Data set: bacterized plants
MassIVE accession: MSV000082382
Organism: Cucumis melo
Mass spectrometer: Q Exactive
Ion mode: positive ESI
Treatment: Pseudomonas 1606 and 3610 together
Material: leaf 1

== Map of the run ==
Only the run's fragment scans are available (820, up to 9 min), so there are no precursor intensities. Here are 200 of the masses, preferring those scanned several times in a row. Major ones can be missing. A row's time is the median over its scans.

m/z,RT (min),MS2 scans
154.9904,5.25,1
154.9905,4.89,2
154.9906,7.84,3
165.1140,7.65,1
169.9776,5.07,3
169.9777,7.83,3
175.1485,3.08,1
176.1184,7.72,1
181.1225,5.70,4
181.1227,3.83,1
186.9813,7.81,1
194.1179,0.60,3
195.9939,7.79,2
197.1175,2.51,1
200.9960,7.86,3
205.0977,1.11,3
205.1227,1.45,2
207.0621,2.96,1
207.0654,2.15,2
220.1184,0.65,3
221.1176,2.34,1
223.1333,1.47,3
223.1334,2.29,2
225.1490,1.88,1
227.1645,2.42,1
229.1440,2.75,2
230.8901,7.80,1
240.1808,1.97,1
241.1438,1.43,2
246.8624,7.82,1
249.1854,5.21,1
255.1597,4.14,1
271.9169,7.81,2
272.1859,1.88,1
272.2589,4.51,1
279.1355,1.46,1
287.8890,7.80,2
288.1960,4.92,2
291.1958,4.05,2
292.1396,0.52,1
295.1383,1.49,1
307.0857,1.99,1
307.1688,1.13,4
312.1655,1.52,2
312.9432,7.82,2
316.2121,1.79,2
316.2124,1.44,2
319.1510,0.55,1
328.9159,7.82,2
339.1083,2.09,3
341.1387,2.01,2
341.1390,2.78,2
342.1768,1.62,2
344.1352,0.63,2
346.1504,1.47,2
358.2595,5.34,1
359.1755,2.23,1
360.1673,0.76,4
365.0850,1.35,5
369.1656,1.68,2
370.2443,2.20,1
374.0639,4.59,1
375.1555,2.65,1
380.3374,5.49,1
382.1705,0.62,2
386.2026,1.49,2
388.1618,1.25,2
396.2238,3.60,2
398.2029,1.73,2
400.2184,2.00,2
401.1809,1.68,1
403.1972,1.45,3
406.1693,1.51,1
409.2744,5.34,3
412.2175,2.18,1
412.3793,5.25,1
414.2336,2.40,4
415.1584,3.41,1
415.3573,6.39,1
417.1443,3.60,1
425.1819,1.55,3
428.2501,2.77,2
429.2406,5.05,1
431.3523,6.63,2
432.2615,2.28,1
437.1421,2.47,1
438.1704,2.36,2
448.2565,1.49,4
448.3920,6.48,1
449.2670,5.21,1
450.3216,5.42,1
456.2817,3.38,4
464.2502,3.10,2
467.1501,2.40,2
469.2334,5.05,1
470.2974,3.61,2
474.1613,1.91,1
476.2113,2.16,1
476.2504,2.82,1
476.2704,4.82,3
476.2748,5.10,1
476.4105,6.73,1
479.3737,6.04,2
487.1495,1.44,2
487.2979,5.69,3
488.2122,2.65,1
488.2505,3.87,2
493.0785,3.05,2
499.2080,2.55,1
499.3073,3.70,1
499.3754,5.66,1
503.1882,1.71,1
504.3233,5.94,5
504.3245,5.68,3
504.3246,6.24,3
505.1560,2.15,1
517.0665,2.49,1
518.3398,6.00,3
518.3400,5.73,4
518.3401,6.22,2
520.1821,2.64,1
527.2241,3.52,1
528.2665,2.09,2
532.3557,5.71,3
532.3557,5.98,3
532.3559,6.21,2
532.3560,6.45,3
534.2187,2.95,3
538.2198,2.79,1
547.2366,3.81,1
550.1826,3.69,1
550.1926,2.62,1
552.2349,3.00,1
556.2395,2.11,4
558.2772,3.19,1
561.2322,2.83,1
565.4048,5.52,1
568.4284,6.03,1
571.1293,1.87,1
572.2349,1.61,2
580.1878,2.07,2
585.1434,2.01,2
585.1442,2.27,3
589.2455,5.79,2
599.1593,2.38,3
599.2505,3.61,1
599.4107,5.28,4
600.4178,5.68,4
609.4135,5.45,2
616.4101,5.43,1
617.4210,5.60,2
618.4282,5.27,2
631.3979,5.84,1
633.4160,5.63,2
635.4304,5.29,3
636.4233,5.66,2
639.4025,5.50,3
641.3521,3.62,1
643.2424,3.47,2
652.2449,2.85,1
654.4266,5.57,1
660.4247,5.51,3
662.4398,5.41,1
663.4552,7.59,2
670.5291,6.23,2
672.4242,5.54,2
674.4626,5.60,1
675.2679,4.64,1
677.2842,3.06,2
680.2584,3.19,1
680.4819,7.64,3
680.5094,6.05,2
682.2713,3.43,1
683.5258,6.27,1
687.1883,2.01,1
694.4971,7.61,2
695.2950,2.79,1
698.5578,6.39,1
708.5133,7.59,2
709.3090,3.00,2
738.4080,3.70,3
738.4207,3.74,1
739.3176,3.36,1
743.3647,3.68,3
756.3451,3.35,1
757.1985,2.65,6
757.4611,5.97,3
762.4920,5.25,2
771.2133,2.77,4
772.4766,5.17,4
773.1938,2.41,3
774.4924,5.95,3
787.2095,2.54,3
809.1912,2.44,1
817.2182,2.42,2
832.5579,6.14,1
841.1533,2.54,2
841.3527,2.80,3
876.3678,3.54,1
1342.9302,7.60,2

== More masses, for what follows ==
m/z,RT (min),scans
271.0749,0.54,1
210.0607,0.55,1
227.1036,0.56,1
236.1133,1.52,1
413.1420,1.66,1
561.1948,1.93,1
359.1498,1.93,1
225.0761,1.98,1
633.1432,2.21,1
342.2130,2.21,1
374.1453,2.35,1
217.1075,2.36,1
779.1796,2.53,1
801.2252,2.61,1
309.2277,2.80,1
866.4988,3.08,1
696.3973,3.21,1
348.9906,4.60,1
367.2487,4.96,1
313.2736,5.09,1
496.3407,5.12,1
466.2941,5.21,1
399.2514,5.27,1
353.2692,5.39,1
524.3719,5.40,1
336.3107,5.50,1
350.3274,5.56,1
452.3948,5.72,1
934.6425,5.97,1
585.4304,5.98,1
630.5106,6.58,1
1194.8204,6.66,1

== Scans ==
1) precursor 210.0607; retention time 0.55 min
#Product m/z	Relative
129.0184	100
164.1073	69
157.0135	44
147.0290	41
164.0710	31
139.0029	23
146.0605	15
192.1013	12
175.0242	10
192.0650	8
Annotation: [M+NH4]+ of C6H8O7; best candidate, uncertain: Citric acid, O=C(O)CC(O)(CC(=O)O)C(=O)O. Class: Carboxylic acids and derivatives. This scan alone may not settle the call.
Peaks: 129.0184 C5H5O4+ | 147.0290 C5H7O5+ (CH5NO2 lost) | 157.0135 C6H5O5+ (2 H2O + NH3 lost) | 175.0242 C6H7O6+ (H2O + NH3 lost)
Ranked candidates for C6H8O7 [M+NH4]+: Citric acid, O=C(O)CC(O)(CC(=O)O)C(=O)O: 0.60 | 2-(dioxiran-3-ylmethyl)-2-hydroxybutanedioic acid, O=C(O)CC(O)(CC1OO1)C(=O)O: 0.10 | 2-[(3R)-3,5,5-trihydroxy-2-oxooxolan-3-yl]acetic acid, O=C(O)CC1(O)CC(O)(O)OC1=O: 0.05 | 1-hydroxypropane-1,1,3-tricarboxylic acid, O=C(O)CCC(O)(C(=O)O)C(=O)O: 0.04 | other: 0.21

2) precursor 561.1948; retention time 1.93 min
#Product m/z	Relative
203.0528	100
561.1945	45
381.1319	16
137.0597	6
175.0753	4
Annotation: Level 2: Tanegoside (Not validated) | C26H34O12 | [M+Na]+ | COc1cc(C2OCC(C(OC3OC(CO)C(O)C(O)C3O)c3ccc(O)c(OC)c3)C2CO)ccc1O Regioisomers cannot be ruled out by MS2.
Peaks: 137.0597 C8H9O2+ | 175.0753 C11H11O2+ | 203.0528 C6H12NaO6+ | 381.1319 C20H22NaO6+ | 561.1945 precursor

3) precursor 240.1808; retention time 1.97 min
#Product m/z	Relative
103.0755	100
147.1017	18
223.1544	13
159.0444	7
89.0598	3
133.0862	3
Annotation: [M+NH4]+ of C10H22O5: Tetraglyme, COCCOCCOCCOCCOC.
Peaks: 103.0755 C5H11O2+ from *CCOCCOC | 147.1017 C7H15O3+ from *CCOCCOCCOC | 223.1544 C10H23O5+ (NH3 lost)
Ranked candidates for C10H22O5 [M+NH4]+: Tetraglyme, COCCOCCOCCOCCOC: 0.97 | other: 0.03

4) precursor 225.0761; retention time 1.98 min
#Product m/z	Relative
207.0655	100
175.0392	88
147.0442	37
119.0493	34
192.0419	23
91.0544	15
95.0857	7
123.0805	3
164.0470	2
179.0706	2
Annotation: C11H12O5, seen as [M+H]+. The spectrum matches Sinapic acid, c1(OC)cc(C=CC(=O)O)cc(OC)c1O (MSI level 2).
Peaks: 91.0544 C7H7+ benzyl/tropylium | 119.0493 C8H7O+ | 147.0442 C9H7O2+ coumaroyl acylium | 175.0392 C10H7O3+ | 179.0706 C10H11O3+ (CH2O2 lost) | 192.0419 C10H8O4+• | 207.0655 C11H11O4+ (H2O lost)

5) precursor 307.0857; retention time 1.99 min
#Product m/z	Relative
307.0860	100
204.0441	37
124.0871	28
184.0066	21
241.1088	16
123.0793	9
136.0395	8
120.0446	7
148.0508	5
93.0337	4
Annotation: Likely Cc1cc(C)nc(NS(=O)(=O)c2ccc(NC=O)cc2)n1 (C13H14N4O3S, [M+H]+). Class: Benzene and substituted derivatives.
Peaks: 93.0337 C6H5O+ | 120.0446 C7H6NO+ from *c1ccc(NC=O)cc1 | 123.0793 C6H9N3+• | 124.0871 C6H10N3+ from *Nc1nc(C)cc(C)n1 | 136.0395 C7H6NO2+ | 148.0508 C7H6N3O+ | 184.0066 C7H6NO3S+ from *S(=O)(=O)c1ccc(NC=O)cc1 | 204.0441 C6H10N3O3S+ | 241.1088 C13H13N4O+ (H2O2S lost) | 307.0860 precursor
Ranked candidates for C13H14N4O3S [M+H]+: Cc1cc(C)nc(NS(=O)(=O)c2ccc(NC=O)cc2)n1: 0.73 | other: 0.27

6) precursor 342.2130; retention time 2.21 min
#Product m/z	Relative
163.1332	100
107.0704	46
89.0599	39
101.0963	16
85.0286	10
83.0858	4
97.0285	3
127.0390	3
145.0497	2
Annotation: [M+NH4]+ of C14H28O8; probably CCCCOCCOCCOC1OC(CO)C(O)C(O)C1O or a near isomer.
Peaks: 85.0286 C4H5O2+ | 89.0599 C4H9O2+ | 101.0963 C6H13O+ | 107.0704 C4H11O3+ | 163.1332 C8H19O3+

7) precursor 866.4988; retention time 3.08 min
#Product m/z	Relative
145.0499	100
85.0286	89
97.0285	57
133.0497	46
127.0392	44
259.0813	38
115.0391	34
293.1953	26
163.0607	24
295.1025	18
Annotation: [2M+NH4]+ of C19H36O10; probably CCCCCCCCOC1OC(COC2OCC(O)C(O)C2O)C(O)C(O)C1O or a near isomer. This ion alone may not settle the call.
Peaks: 85.0286 C4H5O2+ | 97.0285 C5H5O2+ | 115.0391 C5H7O3+ | 127.0392 C6H7O3+ | 133.0497 C5H9O4+ | 145.0499 C6H9O4+ | 163.0607 C6H11O5+ | 259.0813 C11H15O7+ | 293.1953 C14H29O6+ | 295.1025 C11H19O9+

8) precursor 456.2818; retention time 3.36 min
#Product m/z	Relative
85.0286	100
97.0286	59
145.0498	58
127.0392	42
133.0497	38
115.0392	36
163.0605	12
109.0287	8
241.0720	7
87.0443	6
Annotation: [M+NH4]+ of C20H38O10; a weak lead is CCCCCCCCOC1OC(COC2OC(C)C(O)C(O)C2O)C(O)C(O)C1O or something close to it. Class: Fatty Acyls.
Peaks: 85.0286 C4H5O2+ | 87.0443 C4H7O2+ | 97.0286 C5H5O2+ | 109.0287 C6H5O2+ | 115.0392 C5H7O3+ | 127.0392 C6H7O3+ | 133.0497 C5H9O4+ | 145.0498 C6H9O4+ | 163.0605 C6H11O5+ | 241.0720 C11H13O6+

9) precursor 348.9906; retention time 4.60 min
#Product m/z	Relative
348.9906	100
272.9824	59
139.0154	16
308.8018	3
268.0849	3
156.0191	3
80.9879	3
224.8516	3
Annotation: Likely Tris(1-chloro-2-propyl)phosphate, CC(CCl)OP(=O)(OC(C)CCl)OC(C)CCl (C9H18Cl3O4P, [M+Na]+).
Ranked candidates for C9H18Cl3O4P [M+Na]+: Tris(1-chloro-2-propyl)phosphate, CC(CCl)OP(=O)(OC(C)CCl)OC(C)CCl: 0.76 | other: 0.24

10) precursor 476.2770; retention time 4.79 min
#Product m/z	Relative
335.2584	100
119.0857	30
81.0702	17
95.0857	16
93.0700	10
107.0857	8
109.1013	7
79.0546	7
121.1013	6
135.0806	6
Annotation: lysophosphatidylethanolamine; LPE 18:3; C23H42NO7P; [M+H]+.
Peaks: 79.0546 C6H7+ | 81.0702 C6H9+ | 93.0700 C7H9+ | 95.0857 C7H11+ | 107.0857 C8H11+ | 109.1013 C8H13+ | 119.0857 C9H11+ | 121.1013 C9H13+ | 135.0806 C9H11O+ | 335.2584 C21H35O3+

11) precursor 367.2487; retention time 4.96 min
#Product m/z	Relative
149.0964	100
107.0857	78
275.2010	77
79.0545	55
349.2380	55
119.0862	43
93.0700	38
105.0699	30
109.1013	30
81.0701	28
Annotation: A weak lead: MG 18:4;O, C21H34O5, [M+H]+.
Peaks: 79.0545 C6H7+ | 81.0701 C6H9+ | 93.0700 C7H9+ | 105.0699 C8H9+ | 107.0857 C8H11+ | 109.1013 C8H13+ | 119.0862 C9H11+ | 149.0964 C10H13O+ | 275.2010 C18H27O2+ (C3H8O3 lost) | 349.2380 C21H33O4+ (H2O lost)

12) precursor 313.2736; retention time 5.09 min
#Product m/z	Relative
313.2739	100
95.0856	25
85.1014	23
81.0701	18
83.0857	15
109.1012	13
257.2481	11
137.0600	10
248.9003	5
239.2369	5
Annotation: Probably MG 16:0, C19H38O4, as [M+H-H2O]+.
Peaks: 81.0701 C6H9+ | 83.0857 C6H11+ | 85.1014 C6H13+ | 95.0856 C7H11+ | 109.1012 C8H13+ | 239.2369 C16H31O+ (C3H6O2 lost) | 257.2481 C16H33O2+ (C3H4O lost) | 313.2739 precursor

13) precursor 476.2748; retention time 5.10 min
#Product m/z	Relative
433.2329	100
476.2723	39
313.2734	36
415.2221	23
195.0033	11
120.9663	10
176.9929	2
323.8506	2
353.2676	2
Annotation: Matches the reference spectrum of LPE 16:0: C21H44NO7P, ion [M+Na]+.
Peaks: 176.9929 C3H7NaO5P+ | 195.0033 C3H9NaO6P+ | 313.2734 C19H37O3+ | 353.2676 C19H38NaO4+ | 415.2221 C19H37NaO6P+ (C2H7NO lost) | 433.2329 C19H39NaO7P+ (C2H5N lost) | 476.2723 precursor

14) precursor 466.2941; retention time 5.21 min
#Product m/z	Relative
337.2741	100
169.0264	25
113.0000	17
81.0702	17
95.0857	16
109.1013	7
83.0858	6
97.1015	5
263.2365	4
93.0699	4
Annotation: [M+NH4]+ of C22H41O7P; a weak lead is CCCCCC=CCC=CCCCCCCCC(=O)OCC(O)COP(=O)(O)OC or something close to it.
Peaks: 81.0702 C6H9+ | 83.0858 C6H11+ | 93.0699 C7H9+ | 95.0857 C7H11+ | 97.1015 C7H13+ | 109.1013 C8H13+ | 113.0000 CH6O4P+ | 169.0264 C4H10O5P+ | 263.2365 C18H31O+ | 337.2741 C21H37O3+

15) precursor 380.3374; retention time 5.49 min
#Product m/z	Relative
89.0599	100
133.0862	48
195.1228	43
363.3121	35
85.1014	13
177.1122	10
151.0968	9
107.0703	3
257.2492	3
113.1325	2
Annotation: [M+NH4]+ of C20H42O5; probably 3,6,9,12-Tetraoxatetracosan-1-ol, CCCCCCCCCCCCOCCOCCOCCOCCO or a near isomer.
Peaks: 85.1014 C6H13+ | 151.0968 C6H15O4+ | 195.1228 C8H19O5+ | 363.3121 C20H43O5+ (NH3 lost)

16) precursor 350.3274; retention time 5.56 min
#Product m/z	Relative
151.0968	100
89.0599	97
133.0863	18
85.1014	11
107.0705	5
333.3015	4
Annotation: [M+NH4]+ of C19H40O4; a weak lead is 2-[2-(2-tridecoxyethoxy)ethoxy]ethanol, CCCCCCCCCCCCCOCCOCCOCCO or something close to it.
Peaks: 85.1014 C6H13+ | 107.0705 C4H11O3+ | 151.0968 C6H15O4+

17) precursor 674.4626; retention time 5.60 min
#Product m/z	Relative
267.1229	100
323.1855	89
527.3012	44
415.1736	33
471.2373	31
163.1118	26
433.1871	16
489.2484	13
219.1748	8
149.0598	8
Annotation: Likely CC(C)(C)c1cc(CCC(=O)OCC(CO)(CO)COC(=O)CCc2cc(C(C)(C)C)c(O)c(C(C)(C)C)c2)cc(C(C)(C)C)c1O (C39H60O8, [M+NH4]+).
Peaks: 149.0598 C9H9O2+ | 163.1118 C11H15O+ | 219.1748 C15H23O+ from *Cc1cc(C(C)(C)C)c(O)c(C(C)(C)C)c1 | 267.1229 C14H19O5+ | 323.1855 C18H27O5+ | 433.1871 C23H29O8+ | 489.2484 C27H37O8+
Ranked candidates for C39H60O8 [M+NH4]+: CC(C)(C)c1cc(CCC(=O)OCC(CO)(CO)COC(=O)CCc2cc(C(C)(C)C)c(O)c(C(C)(C)C)c2)cc(C(C)(C)C)c1O: 0.76 | other: 0.24

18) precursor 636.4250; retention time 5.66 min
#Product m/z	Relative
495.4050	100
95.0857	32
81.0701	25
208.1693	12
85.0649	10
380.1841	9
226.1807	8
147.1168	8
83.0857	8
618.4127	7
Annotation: A weak lead: PE 27:1;O, C32H62NO9P, [M+H]+.
Peaks: 81.0701 C6H9+ | 83.0857 C6H11+ | 85.0649 C5H9O+ | 95.0857 C7H11+ | 147.1168 C11H15+ | 208.1693 C13H22NO+ | 226.1807 C13H24NO2+ | 380.1841 C16H31NO7P+ | 495.4050 C30H55O5+ | 618.4127 C32H61NO8P+ (H2O lost)

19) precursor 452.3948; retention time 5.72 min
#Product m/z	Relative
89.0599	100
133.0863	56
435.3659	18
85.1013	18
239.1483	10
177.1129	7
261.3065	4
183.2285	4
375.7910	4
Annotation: [M+NH4]+ of C24H50O6; probably CCCCCCCCCCCCCCOCCOCCOCCOCCOCCO or a near isomer. Class: Organooxygen compounds.
Peaks: 85.1013 C6H13+

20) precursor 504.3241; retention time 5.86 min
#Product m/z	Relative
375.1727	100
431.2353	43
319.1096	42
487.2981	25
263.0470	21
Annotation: [M+NH4]+ of C29H43O4P; best candidate, uncertain: CC(C)(C)c1cc2c(c(C(C)(C)C)c1)OP(=O)(O)Oc1c(cc(C(C)(C)C)cc1C(C)(C)C)C2.
Peaks: 263.0470 C13H12O4P+ | 319.1096 C17H20O4P+ | 375.1727 C21H28O4P+ | 431.2353 C25H36O4P+ (C4H11N lost) | 487.2981 C29H44O4P+ (NH3 lost)
Ranked candidates for C29H43O4P [M+NH4]+: CC(C)(C)c1cc2c(c(C(C)(C)C)c1)OP(=O)(O)Oc1c(cc(C(C)(C)C)cc1C(C)(C)C)C2: 0.63 | other: 0.37

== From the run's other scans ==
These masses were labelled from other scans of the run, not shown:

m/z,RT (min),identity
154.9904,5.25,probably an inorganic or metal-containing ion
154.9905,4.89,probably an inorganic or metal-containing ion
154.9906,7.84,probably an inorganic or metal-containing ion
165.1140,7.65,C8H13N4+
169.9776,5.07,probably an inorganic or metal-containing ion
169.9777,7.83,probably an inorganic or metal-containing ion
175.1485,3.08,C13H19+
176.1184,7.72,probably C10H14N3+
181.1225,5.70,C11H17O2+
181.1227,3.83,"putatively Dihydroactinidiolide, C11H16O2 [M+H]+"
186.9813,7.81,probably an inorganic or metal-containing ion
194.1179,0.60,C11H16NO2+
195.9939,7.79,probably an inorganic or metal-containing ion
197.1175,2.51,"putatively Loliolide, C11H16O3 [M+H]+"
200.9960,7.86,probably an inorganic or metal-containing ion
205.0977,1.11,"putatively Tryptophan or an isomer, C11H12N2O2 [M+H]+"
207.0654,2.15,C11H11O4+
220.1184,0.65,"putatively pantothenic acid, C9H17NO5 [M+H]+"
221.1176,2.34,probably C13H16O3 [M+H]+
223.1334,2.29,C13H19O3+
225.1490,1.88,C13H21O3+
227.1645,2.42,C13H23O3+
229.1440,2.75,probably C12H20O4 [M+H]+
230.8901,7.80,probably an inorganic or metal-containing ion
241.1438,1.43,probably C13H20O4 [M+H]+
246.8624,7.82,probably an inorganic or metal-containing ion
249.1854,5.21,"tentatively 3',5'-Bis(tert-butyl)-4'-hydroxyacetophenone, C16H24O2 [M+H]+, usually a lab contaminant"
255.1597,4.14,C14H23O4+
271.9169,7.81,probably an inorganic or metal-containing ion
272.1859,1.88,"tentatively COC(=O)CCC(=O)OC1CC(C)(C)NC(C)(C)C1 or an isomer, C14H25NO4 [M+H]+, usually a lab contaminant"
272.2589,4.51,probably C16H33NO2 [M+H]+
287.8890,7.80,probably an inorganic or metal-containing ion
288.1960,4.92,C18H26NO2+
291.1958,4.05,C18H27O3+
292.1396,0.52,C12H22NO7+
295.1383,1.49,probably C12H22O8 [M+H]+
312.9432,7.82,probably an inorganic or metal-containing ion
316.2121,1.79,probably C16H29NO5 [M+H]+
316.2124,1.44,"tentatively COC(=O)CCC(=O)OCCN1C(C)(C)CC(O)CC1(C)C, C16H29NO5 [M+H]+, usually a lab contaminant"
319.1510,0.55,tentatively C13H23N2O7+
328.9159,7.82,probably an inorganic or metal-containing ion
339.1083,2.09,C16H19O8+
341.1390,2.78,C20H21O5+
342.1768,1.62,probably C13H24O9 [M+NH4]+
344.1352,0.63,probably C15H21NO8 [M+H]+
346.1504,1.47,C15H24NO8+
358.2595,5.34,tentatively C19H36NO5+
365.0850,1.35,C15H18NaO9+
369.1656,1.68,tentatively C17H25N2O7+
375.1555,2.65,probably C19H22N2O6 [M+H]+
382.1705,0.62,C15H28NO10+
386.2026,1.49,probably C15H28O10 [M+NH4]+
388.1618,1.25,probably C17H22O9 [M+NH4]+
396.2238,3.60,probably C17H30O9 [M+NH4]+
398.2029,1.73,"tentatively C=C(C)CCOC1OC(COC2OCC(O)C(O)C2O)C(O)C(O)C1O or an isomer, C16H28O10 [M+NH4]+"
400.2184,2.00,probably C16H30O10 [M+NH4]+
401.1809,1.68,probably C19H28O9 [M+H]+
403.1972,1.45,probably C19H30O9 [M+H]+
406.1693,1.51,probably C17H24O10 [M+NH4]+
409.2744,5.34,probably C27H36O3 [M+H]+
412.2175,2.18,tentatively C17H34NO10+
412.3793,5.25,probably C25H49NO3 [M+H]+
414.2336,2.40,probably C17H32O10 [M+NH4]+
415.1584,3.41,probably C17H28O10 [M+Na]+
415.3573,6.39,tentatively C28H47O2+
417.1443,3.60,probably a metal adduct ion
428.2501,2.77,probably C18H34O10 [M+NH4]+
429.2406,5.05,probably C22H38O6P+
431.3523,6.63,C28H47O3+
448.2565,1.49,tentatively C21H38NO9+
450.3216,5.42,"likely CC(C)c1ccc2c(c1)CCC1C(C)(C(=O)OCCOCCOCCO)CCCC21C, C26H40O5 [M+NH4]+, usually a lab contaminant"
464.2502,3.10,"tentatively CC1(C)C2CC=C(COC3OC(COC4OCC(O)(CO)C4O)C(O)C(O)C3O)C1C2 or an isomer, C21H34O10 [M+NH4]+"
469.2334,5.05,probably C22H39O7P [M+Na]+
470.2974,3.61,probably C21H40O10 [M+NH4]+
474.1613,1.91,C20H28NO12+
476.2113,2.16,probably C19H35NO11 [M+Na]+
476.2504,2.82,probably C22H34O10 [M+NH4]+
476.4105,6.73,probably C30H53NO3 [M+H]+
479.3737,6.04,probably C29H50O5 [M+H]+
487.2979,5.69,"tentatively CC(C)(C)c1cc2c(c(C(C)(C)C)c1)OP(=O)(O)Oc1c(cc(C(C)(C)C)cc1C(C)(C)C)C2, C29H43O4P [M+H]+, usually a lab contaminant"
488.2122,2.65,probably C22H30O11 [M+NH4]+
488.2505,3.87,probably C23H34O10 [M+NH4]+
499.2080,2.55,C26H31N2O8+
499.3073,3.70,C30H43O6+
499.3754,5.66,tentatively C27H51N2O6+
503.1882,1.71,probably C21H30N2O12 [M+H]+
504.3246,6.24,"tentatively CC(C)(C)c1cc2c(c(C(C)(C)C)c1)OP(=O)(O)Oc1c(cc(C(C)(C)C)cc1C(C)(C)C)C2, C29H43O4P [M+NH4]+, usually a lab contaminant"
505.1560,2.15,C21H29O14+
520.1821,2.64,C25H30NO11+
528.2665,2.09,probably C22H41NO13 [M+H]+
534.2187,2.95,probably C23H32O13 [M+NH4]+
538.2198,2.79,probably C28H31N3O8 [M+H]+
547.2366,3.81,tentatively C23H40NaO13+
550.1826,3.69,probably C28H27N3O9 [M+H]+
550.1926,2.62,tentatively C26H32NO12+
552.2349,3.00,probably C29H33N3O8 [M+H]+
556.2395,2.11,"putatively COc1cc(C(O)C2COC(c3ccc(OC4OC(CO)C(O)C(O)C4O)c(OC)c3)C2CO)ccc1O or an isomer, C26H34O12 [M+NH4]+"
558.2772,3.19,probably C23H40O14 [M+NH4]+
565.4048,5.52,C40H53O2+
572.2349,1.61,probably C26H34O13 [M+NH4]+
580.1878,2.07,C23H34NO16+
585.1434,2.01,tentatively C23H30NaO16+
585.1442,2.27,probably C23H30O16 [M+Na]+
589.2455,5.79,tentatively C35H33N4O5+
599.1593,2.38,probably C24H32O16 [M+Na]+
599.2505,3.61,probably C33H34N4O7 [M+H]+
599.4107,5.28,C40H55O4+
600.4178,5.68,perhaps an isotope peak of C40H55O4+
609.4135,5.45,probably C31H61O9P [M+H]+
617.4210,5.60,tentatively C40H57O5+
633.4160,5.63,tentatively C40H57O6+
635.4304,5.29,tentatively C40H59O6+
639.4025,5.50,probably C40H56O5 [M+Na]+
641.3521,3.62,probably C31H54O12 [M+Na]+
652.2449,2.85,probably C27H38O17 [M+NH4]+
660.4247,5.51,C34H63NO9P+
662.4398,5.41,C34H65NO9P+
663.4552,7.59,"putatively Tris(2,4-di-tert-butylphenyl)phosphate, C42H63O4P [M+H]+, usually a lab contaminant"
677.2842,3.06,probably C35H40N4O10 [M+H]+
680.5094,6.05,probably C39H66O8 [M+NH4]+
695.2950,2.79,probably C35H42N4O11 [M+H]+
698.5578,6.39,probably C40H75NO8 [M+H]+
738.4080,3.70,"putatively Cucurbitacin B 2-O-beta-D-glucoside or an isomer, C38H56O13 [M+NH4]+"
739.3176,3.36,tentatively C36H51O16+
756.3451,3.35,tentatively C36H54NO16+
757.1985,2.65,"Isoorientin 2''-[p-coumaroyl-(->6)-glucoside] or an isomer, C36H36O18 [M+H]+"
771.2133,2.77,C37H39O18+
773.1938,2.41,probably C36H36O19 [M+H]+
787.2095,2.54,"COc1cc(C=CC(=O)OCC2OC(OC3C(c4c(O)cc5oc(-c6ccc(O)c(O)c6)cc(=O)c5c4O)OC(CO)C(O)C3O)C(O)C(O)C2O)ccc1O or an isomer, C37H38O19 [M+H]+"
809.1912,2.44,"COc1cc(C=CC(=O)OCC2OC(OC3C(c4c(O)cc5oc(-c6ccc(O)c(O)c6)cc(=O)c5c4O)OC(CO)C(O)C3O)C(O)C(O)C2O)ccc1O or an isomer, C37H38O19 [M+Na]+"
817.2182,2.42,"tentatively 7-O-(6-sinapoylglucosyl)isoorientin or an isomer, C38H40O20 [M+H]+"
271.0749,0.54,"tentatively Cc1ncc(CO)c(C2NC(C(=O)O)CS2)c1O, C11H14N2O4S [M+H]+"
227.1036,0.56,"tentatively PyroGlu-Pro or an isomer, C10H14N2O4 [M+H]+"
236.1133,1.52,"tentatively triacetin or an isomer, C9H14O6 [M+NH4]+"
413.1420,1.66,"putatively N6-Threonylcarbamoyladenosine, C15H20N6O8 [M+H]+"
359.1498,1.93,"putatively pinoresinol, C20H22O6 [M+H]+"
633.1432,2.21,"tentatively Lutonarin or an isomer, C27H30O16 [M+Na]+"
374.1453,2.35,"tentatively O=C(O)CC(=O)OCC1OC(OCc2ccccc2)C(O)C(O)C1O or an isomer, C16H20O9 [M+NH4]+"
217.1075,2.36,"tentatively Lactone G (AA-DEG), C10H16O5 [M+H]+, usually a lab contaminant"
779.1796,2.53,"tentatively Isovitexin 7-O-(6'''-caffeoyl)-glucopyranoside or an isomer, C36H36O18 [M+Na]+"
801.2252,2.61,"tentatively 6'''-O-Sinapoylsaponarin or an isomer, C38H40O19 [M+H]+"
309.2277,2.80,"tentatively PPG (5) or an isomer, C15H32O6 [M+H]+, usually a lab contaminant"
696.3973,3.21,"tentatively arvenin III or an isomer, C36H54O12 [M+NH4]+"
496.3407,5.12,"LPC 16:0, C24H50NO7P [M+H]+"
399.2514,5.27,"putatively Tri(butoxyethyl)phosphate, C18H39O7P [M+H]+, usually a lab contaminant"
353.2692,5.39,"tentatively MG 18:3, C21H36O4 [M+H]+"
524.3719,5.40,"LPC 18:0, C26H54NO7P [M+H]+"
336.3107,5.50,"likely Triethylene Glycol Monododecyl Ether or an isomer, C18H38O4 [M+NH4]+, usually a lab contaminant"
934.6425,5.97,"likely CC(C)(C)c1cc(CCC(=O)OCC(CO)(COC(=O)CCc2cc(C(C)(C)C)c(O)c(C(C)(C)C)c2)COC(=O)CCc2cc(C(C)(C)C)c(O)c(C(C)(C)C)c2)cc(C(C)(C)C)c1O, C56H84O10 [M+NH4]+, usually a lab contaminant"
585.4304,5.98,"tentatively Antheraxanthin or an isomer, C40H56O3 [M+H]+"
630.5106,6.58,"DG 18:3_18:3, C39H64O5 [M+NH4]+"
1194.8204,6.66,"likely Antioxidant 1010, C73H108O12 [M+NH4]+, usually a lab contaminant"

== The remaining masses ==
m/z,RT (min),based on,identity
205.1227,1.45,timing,probably [M+H-2H2O]+ of the molecule that gives 241.1438 (C13H20O4)
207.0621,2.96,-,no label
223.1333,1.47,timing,probably [M+H-H2O]+ of the molecule that gives 241.1438 (C13H20O4)
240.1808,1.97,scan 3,"Tetraglyme, C10H22O5 [M+NH4]+, usually a lab contaminant"
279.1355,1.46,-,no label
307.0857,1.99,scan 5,"likely Cc1cc(C)nc(NS(=O)(=O)c2ccc(NC=O)cc2)n1, C13H14N4O3S [M+H]+"
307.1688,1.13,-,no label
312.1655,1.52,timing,probably [M+NH4]+ of the molecule that gives 295.1383 (C12H22O8)
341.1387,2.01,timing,probably [M+H-H2O]+ of the molecule that gives 359.1498 (putatively pinoresinol)
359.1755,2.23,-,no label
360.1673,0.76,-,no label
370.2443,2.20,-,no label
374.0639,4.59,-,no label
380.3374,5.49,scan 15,"likely 3,6,9,12-Tetraoxatetracosan-1-ol or an isomer, C20H42O5 [M+NH4]+, usually a lab contaminant"
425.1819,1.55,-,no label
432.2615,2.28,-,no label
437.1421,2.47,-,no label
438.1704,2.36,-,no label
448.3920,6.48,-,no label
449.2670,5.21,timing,probably [M+H]+ of the molecule that gives 466.2941 (tentatively CCCCCC=CCC=CCCCCCCCC(=O)OCC(O)COP(=O)(O)OC or an isomer)
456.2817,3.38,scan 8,"tentatively CCCCCCCCOC1OC(COC2OC(C)C(O)C(O)C2O)C(O)C(O)C1O or an isomer, C20H38O10 [M+NH4]+"
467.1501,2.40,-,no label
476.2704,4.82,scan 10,"LPE 18:3, C23H42NO7P [M+H]+"
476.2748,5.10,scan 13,"putatively LPE 16:0, C21H44NO7P [M+Na]+"
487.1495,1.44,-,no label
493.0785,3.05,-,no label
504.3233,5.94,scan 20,"tentatively CC(C)(C)c1cc2c(c(C(C)(C)C)c1)OP(=O)(O)Oc1c(cc(C(C)(C)C)cc1C(C)(C)C)C2, C29H43O4P [M+NH4]+, usually a lab contaminant"
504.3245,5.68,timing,"probably [M+NH4]+ of the molecule that gives 487.2979 (C29H43O4P), usually a lab contaminant"
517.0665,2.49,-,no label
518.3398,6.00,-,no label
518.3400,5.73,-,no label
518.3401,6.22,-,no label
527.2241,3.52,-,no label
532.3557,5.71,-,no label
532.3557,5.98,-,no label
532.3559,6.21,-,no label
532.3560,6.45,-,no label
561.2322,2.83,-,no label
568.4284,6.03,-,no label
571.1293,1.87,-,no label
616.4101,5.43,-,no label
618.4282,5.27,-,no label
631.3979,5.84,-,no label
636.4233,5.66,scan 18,"tentatively PE 27:1;O, C32H62NO9P [M+H]+"
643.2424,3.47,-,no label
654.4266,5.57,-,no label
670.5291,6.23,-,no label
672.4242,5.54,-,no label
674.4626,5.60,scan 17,"likely CC(C)(C)c1cc(CCC(=O)OCC(CO)(CO)COC(=O)CCc2cc(C(C)(C)C)c(O)c(C(C)(C)C)c2)cc(C(C)(C)C)c1O, C39H60O8 [M+NH4]+, usually a lab contaminant"
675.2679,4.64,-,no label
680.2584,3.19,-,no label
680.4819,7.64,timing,"probably [M+NH4]+ of the molecule that gives 663.4552 (putatively Tris(2,4-di-tert-butylphenyl)phosphate), usually a lab contaminant"
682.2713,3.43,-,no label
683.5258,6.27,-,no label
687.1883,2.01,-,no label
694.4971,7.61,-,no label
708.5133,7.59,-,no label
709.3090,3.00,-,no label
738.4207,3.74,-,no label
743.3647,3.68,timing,probably [M+Na]+ of the molecule that gives 738.4080 (putatively Cucurbitacin B 2-O-beta-D-glucoside or an isomer)
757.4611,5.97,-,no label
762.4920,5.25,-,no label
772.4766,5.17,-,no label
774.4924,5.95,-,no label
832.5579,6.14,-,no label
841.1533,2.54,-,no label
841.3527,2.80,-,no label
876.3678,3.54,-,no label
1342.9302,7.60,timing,"probably [2M+NH4]+ of the molecule that gives 663.4552 (putatively Tris(2,4-di-tert-butylphenyl)phosphate), usually a lab contaminant"
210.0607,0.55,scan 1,"tentatively Citric acid, C6H8O7 [M+NH4]+"
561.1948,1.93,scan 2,"putatively Tanegoside (Not validated) or an isomer, C26H34O12 [M+Na]+"
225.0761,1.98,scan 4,"putatively Sinapic acid, C11H12O5 [M+H]+"
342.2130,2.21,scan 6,"likely CCCCOCCOCCOC1OC(CO)C(O)C(O)C1O or an isomer, C14H28O8 [M+NH4]+, usually a lab contaminant"
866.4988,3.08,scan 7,"likely CCCCCCCCOC1OC(COC2OCC(O)C(O)C2O)C(O)C(O)C1O or an isomer, C19H36O10 [2M+NH4]+"
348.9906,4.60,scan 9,"likely Tris(1-chloro-2-propyl)phosphate, C9H18Cl3O4P [M+Na]+, usually a lab contaminant"
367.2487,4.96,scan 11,"tentatively MG 18:4;O, C21H34O5 [M+H]+"
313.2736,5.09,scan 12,"likely MG 16:0, C19H38O4 [M+H-H2O]+"
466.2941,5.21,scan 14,"tentatively CCCCCC=CCC=CCCCCCCCC(=O)OCC(O)COP(=O)(O)OC or an isomer, C22H41O7P [M+NH4]+"
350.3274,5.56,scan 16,"tentatively 2-[2-(2-tridecoxyethoxy)ethoxy]ethanol or an isomer, C19H40O4 [M+NH4]+, usually a lab contaminant"
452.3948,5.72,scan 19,"likely CCCCCCCCCCCCCCOCCOCCOCCOCCOCCO or an isomer, C24H50O6 [M+NH4]+, usually a lab contaminant"

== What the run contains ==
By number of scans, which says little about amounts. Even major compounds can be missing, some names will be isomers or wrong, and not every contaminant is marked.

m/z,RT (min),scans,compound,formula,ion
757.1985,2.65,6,Isoorientin 2''-[p-coumaroyl-(->6)-glucoside] or an isomer,C36H36O18,[M+H]+
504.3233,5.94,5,"tentatively CC(C)(C)c1cc2c(c(C(C)(C)C)c1)OP(=O)(O)Oc1c(cc(C(C)(C)C)cc1C(C)(C)C)C2, usually a lab contaminant",C29H43O4P,[M+NH4]+
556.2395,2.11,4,putatively COc1cc(C(O)C2COC(c3ccc(OC4OC(CO)C(O)C(O)C4O)c(OC)c3)C2CO)ccc1O or an isomer,C26H34O12,[M+NH4]+
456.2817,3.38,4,tentatively CCCCCCCCOC1OC(COC2OC(C)C(O)C(O)C2O)C(O)C(O)C1O or an isomer,C20H38O10,[M+NH4]+
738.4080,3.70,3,putatively Cucurbitacin B 2-O-beta-D-glucoside or an isomer,C38H56O13,[M+NH4]+
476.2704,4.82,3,LPE 18:3,C23H42NO7P,[M+H]+
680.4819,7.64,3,"putatively Tris(2,4-di-tert-butylphenyl)phosphate, usually a lab contaminant",C42H63O4P,probably [M+NH4]+
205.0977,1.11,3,putatively Tryptophan or an isomer,C11H12N2O2,[M+H]+
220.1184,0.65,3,putatively pantothenic acid,C9H17NO5,[M+H]+
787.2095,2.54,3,COc1cc(C=CC(=O)OCC2OC(OC3C(c4c(O)cc5oc(-c6ccc(O)c(O)c6)cc(=O)c5c4O)OC(CO)C(O)C3O)C(O)C(O)C2O)ccc1O or an isomer,C37H38O19,[M+H]+
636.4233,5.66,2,tentatively PE 27:1;O,C32H62NO9P,[M+H]+
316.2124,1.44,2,"tentatively COC(=O)CCC(=O)OCCN1C(C)(C)CC(O)CC1(C)C, usually a lab contaminant",C16H29NO5,[M+H]+
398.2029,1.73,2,tentatively C=C(C)CCOC1OC(COC2OCC(O)C(O)C2O)C(O)C(O)C1O or an isomer,C16H28O10,[M+NH4]+
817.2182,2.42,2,tentatively 7-O-(6-sinapoylglucosyl)isoorientin or an isomer,C38H40O20,[M+H]+
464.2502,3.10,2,tentatively CC1(C)C2CC=C(COC3OC(COC4OCC(O)(CO)C4O)C(O)C(O)C3O)C1C2 or an isomer,C21H34O10,[M+NH4]+
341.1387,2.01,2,putatively pinoresinol,C20H22O6,probably [M+H-H2O]+
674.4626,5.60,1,"likely CC(C)(C)c1cc(CCC(=O)OCC(CO)(CO)COC(=O)CCc2cc(C(C)(C)C)c(O)c(C(C)(C)C)c2)cc(C(C)(C)C)c1O, usually a lab contaminant",C39H60O8,[M+NH4]+
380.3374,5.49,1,"likely 3,6,9,12-Tetraoxatetracosan-1-ol or an isomer, usually a lab contaminant",C20H42O5,[M+NH4]+
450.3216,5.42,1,"likely CC(C)c1ccc2c(c1)CCC1C(C)(C(=O)OCCOCCOCCO)CCCC21C, usually a lab contaminant",C26H40O5,[M+NH4]+
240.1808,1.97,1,"Tetraglyme, usually a lab contaminant",C10H22O5,[M+NH4]+
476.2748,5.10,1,putatively LPE 16:0,C21H44NO7P,[M+Na]+
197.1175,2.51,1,putatively Loliolide,C11H16O3,[M+H]+
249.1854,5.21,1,"tentatively 3',5'-Bis(tert-butyl)-4'-hydroxyacetophenone, usually a lab contaminant",C16H24O2,[M+H]+
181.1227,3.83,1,putatively Dihydroactinidiolide,C11H16O2,[M+H]+
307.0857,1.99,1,likely Cc1cc(C)nc(NS(=O)(=O)c2ccc(NC=O)cc2)n1,C13H14N4O3S,[M+H]+
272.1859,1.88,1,"tentatively COC(=O)CCC(=O)OC1CC(C)(C)NC(C)(C)C1 or an isomer, usually a lab contaminant",C14H25NO4,[M+H]+
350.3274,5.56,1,"tentatively 2-[2-(2-tridecoxyethoxy)ethoxy]ethanol or an isomer, usually a lab contaminant",C19H40O4,[M+NH4]+
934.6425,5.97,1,"likely CC(C)(C)c1cc(CCC(=O)OCC(CO)(COC(=O)CCc2cc(C(C)(C)C)c(O)c(C(C)(C)C)c2)COC(=O)CCc2cc(C(C)(C)C)c(O)c(C(C)(C)C)c2)cc(C(C)(C)C)c1O, usually a lab contaminant",C56H84O10,[M+NH4]+
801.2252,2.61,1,tentatively 6'''-O-Sinapoylsaponarin or an isomer,C38H40O19,[M+H]+
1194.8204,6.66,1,"likely Antioxidant 1010, usually a lab contaminant",C73H108O12,[M+NH4]+
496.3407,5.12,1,LPC 16:0,C24H50NO7P,[M+H]+
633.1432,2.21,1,tentatively Lutonarin or an isomer,C27H30O16,[M+Na]+
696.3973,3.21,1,tentatively arvenin III or an isomer,C36H54O12,[M+NH4]+
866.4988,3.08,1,likely CCCCCCCCOC1OC(COC2OCC(O)C(O)C2O)C(O)C(O)C1O or an isomer,C19H36O10,[2M+NH4]+
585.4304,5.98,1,tentatively Antheraxanthin or an isomer,C40H56O3,[M+H]+
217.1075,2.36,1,"tentatively Lactone G (AA-DEG), usually a lab contaminant",C10H16O5,[M+H]+
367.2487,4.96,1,tentatively MG 18:4;O,C21H34O5,[M+H]+
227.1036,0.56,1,tentatively PyroGlu-Pro or an isomer,C10H14N2O4,[M+H]+
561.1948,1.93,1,putatively Tanegoside (Not validated) or an isomer,C26H34O12,[M+Na]+
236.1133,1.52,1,tentatively triacetin or an isomer,C9H14O6,[M+NH4]+
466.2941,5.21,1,tentatively CCCCCC=CCC=CCCCCCCCC(=O)OCC(O)COP(=O)(O)OC or an isomer,C22H41O7P,[M+NH4]+
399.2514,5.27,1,"putatively Tri(butoxyethyl)phosphate, usually a lab contaminant",C18H39O7P,[M+H]+
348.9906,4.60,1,"likely Tris(1-chloro-2-propyl)phosphate, usually a lab contaminant",C9H18Cl3O4P,[M+Na]+
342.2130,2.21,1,"likely CCCCOCCOCCOC1OC(CO)C(O)C(O)C1O or an isomer, usually a lab contaminant",C14H28O8,[M+NH4]+
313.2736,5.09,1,likely MG 16:0,C19H38O4,[M+H-H2O]+
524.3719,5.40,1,LPC 18:0,C26H54NO7P,[M+H]+
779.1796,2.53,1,tentatively Isovitexin 7-O-(6'''-caffeoyl)-glucopyranoside or an isomer,C36H36O18,[M+Na]+
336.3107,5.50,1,"likely Triethylene Glycol Monododecyl Ether or an isomer, usually a lab contaminant",C18H38O4,[M+NH4]+
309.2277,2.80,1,"tentatively PPG (5) or an isomer, usually a lab contaminant",C15H32O6,[M+H]+
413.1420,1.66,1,putatively N6-Threonylcarbamoyladenosine,C15H20N6O8,[M+H]+
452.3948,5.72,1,"likely CCCCCCCCCCCCCCOCCOCCOCCOCCOCCO or an isomer, usually a lab contaminant",C24H50O6,[M+NH4]+
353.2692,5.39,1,tentatively MG 18:3,C21H36O4,[M+H]+
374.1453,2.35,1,tentatively O=C(O)CC(=O)OCC1OC(OCc2ccccc2)C(O)C(O)C1O or an isomer,C16H20O9,[M+NH4]+
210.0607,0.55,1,tentatively Citric acid,C6H8O7,[M+NH4]+
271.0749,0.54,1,tentatively Cc1ncc(CO)c(C2NC(C(=O)O)CS2)c1O,C11H14N2O4S,[M+H]+
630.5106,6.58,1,DG 18:3_18:3,C39H64O5,[M+NH4]+
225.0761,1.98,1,putatively Sinapic acid,C11H12O5,[M+H]+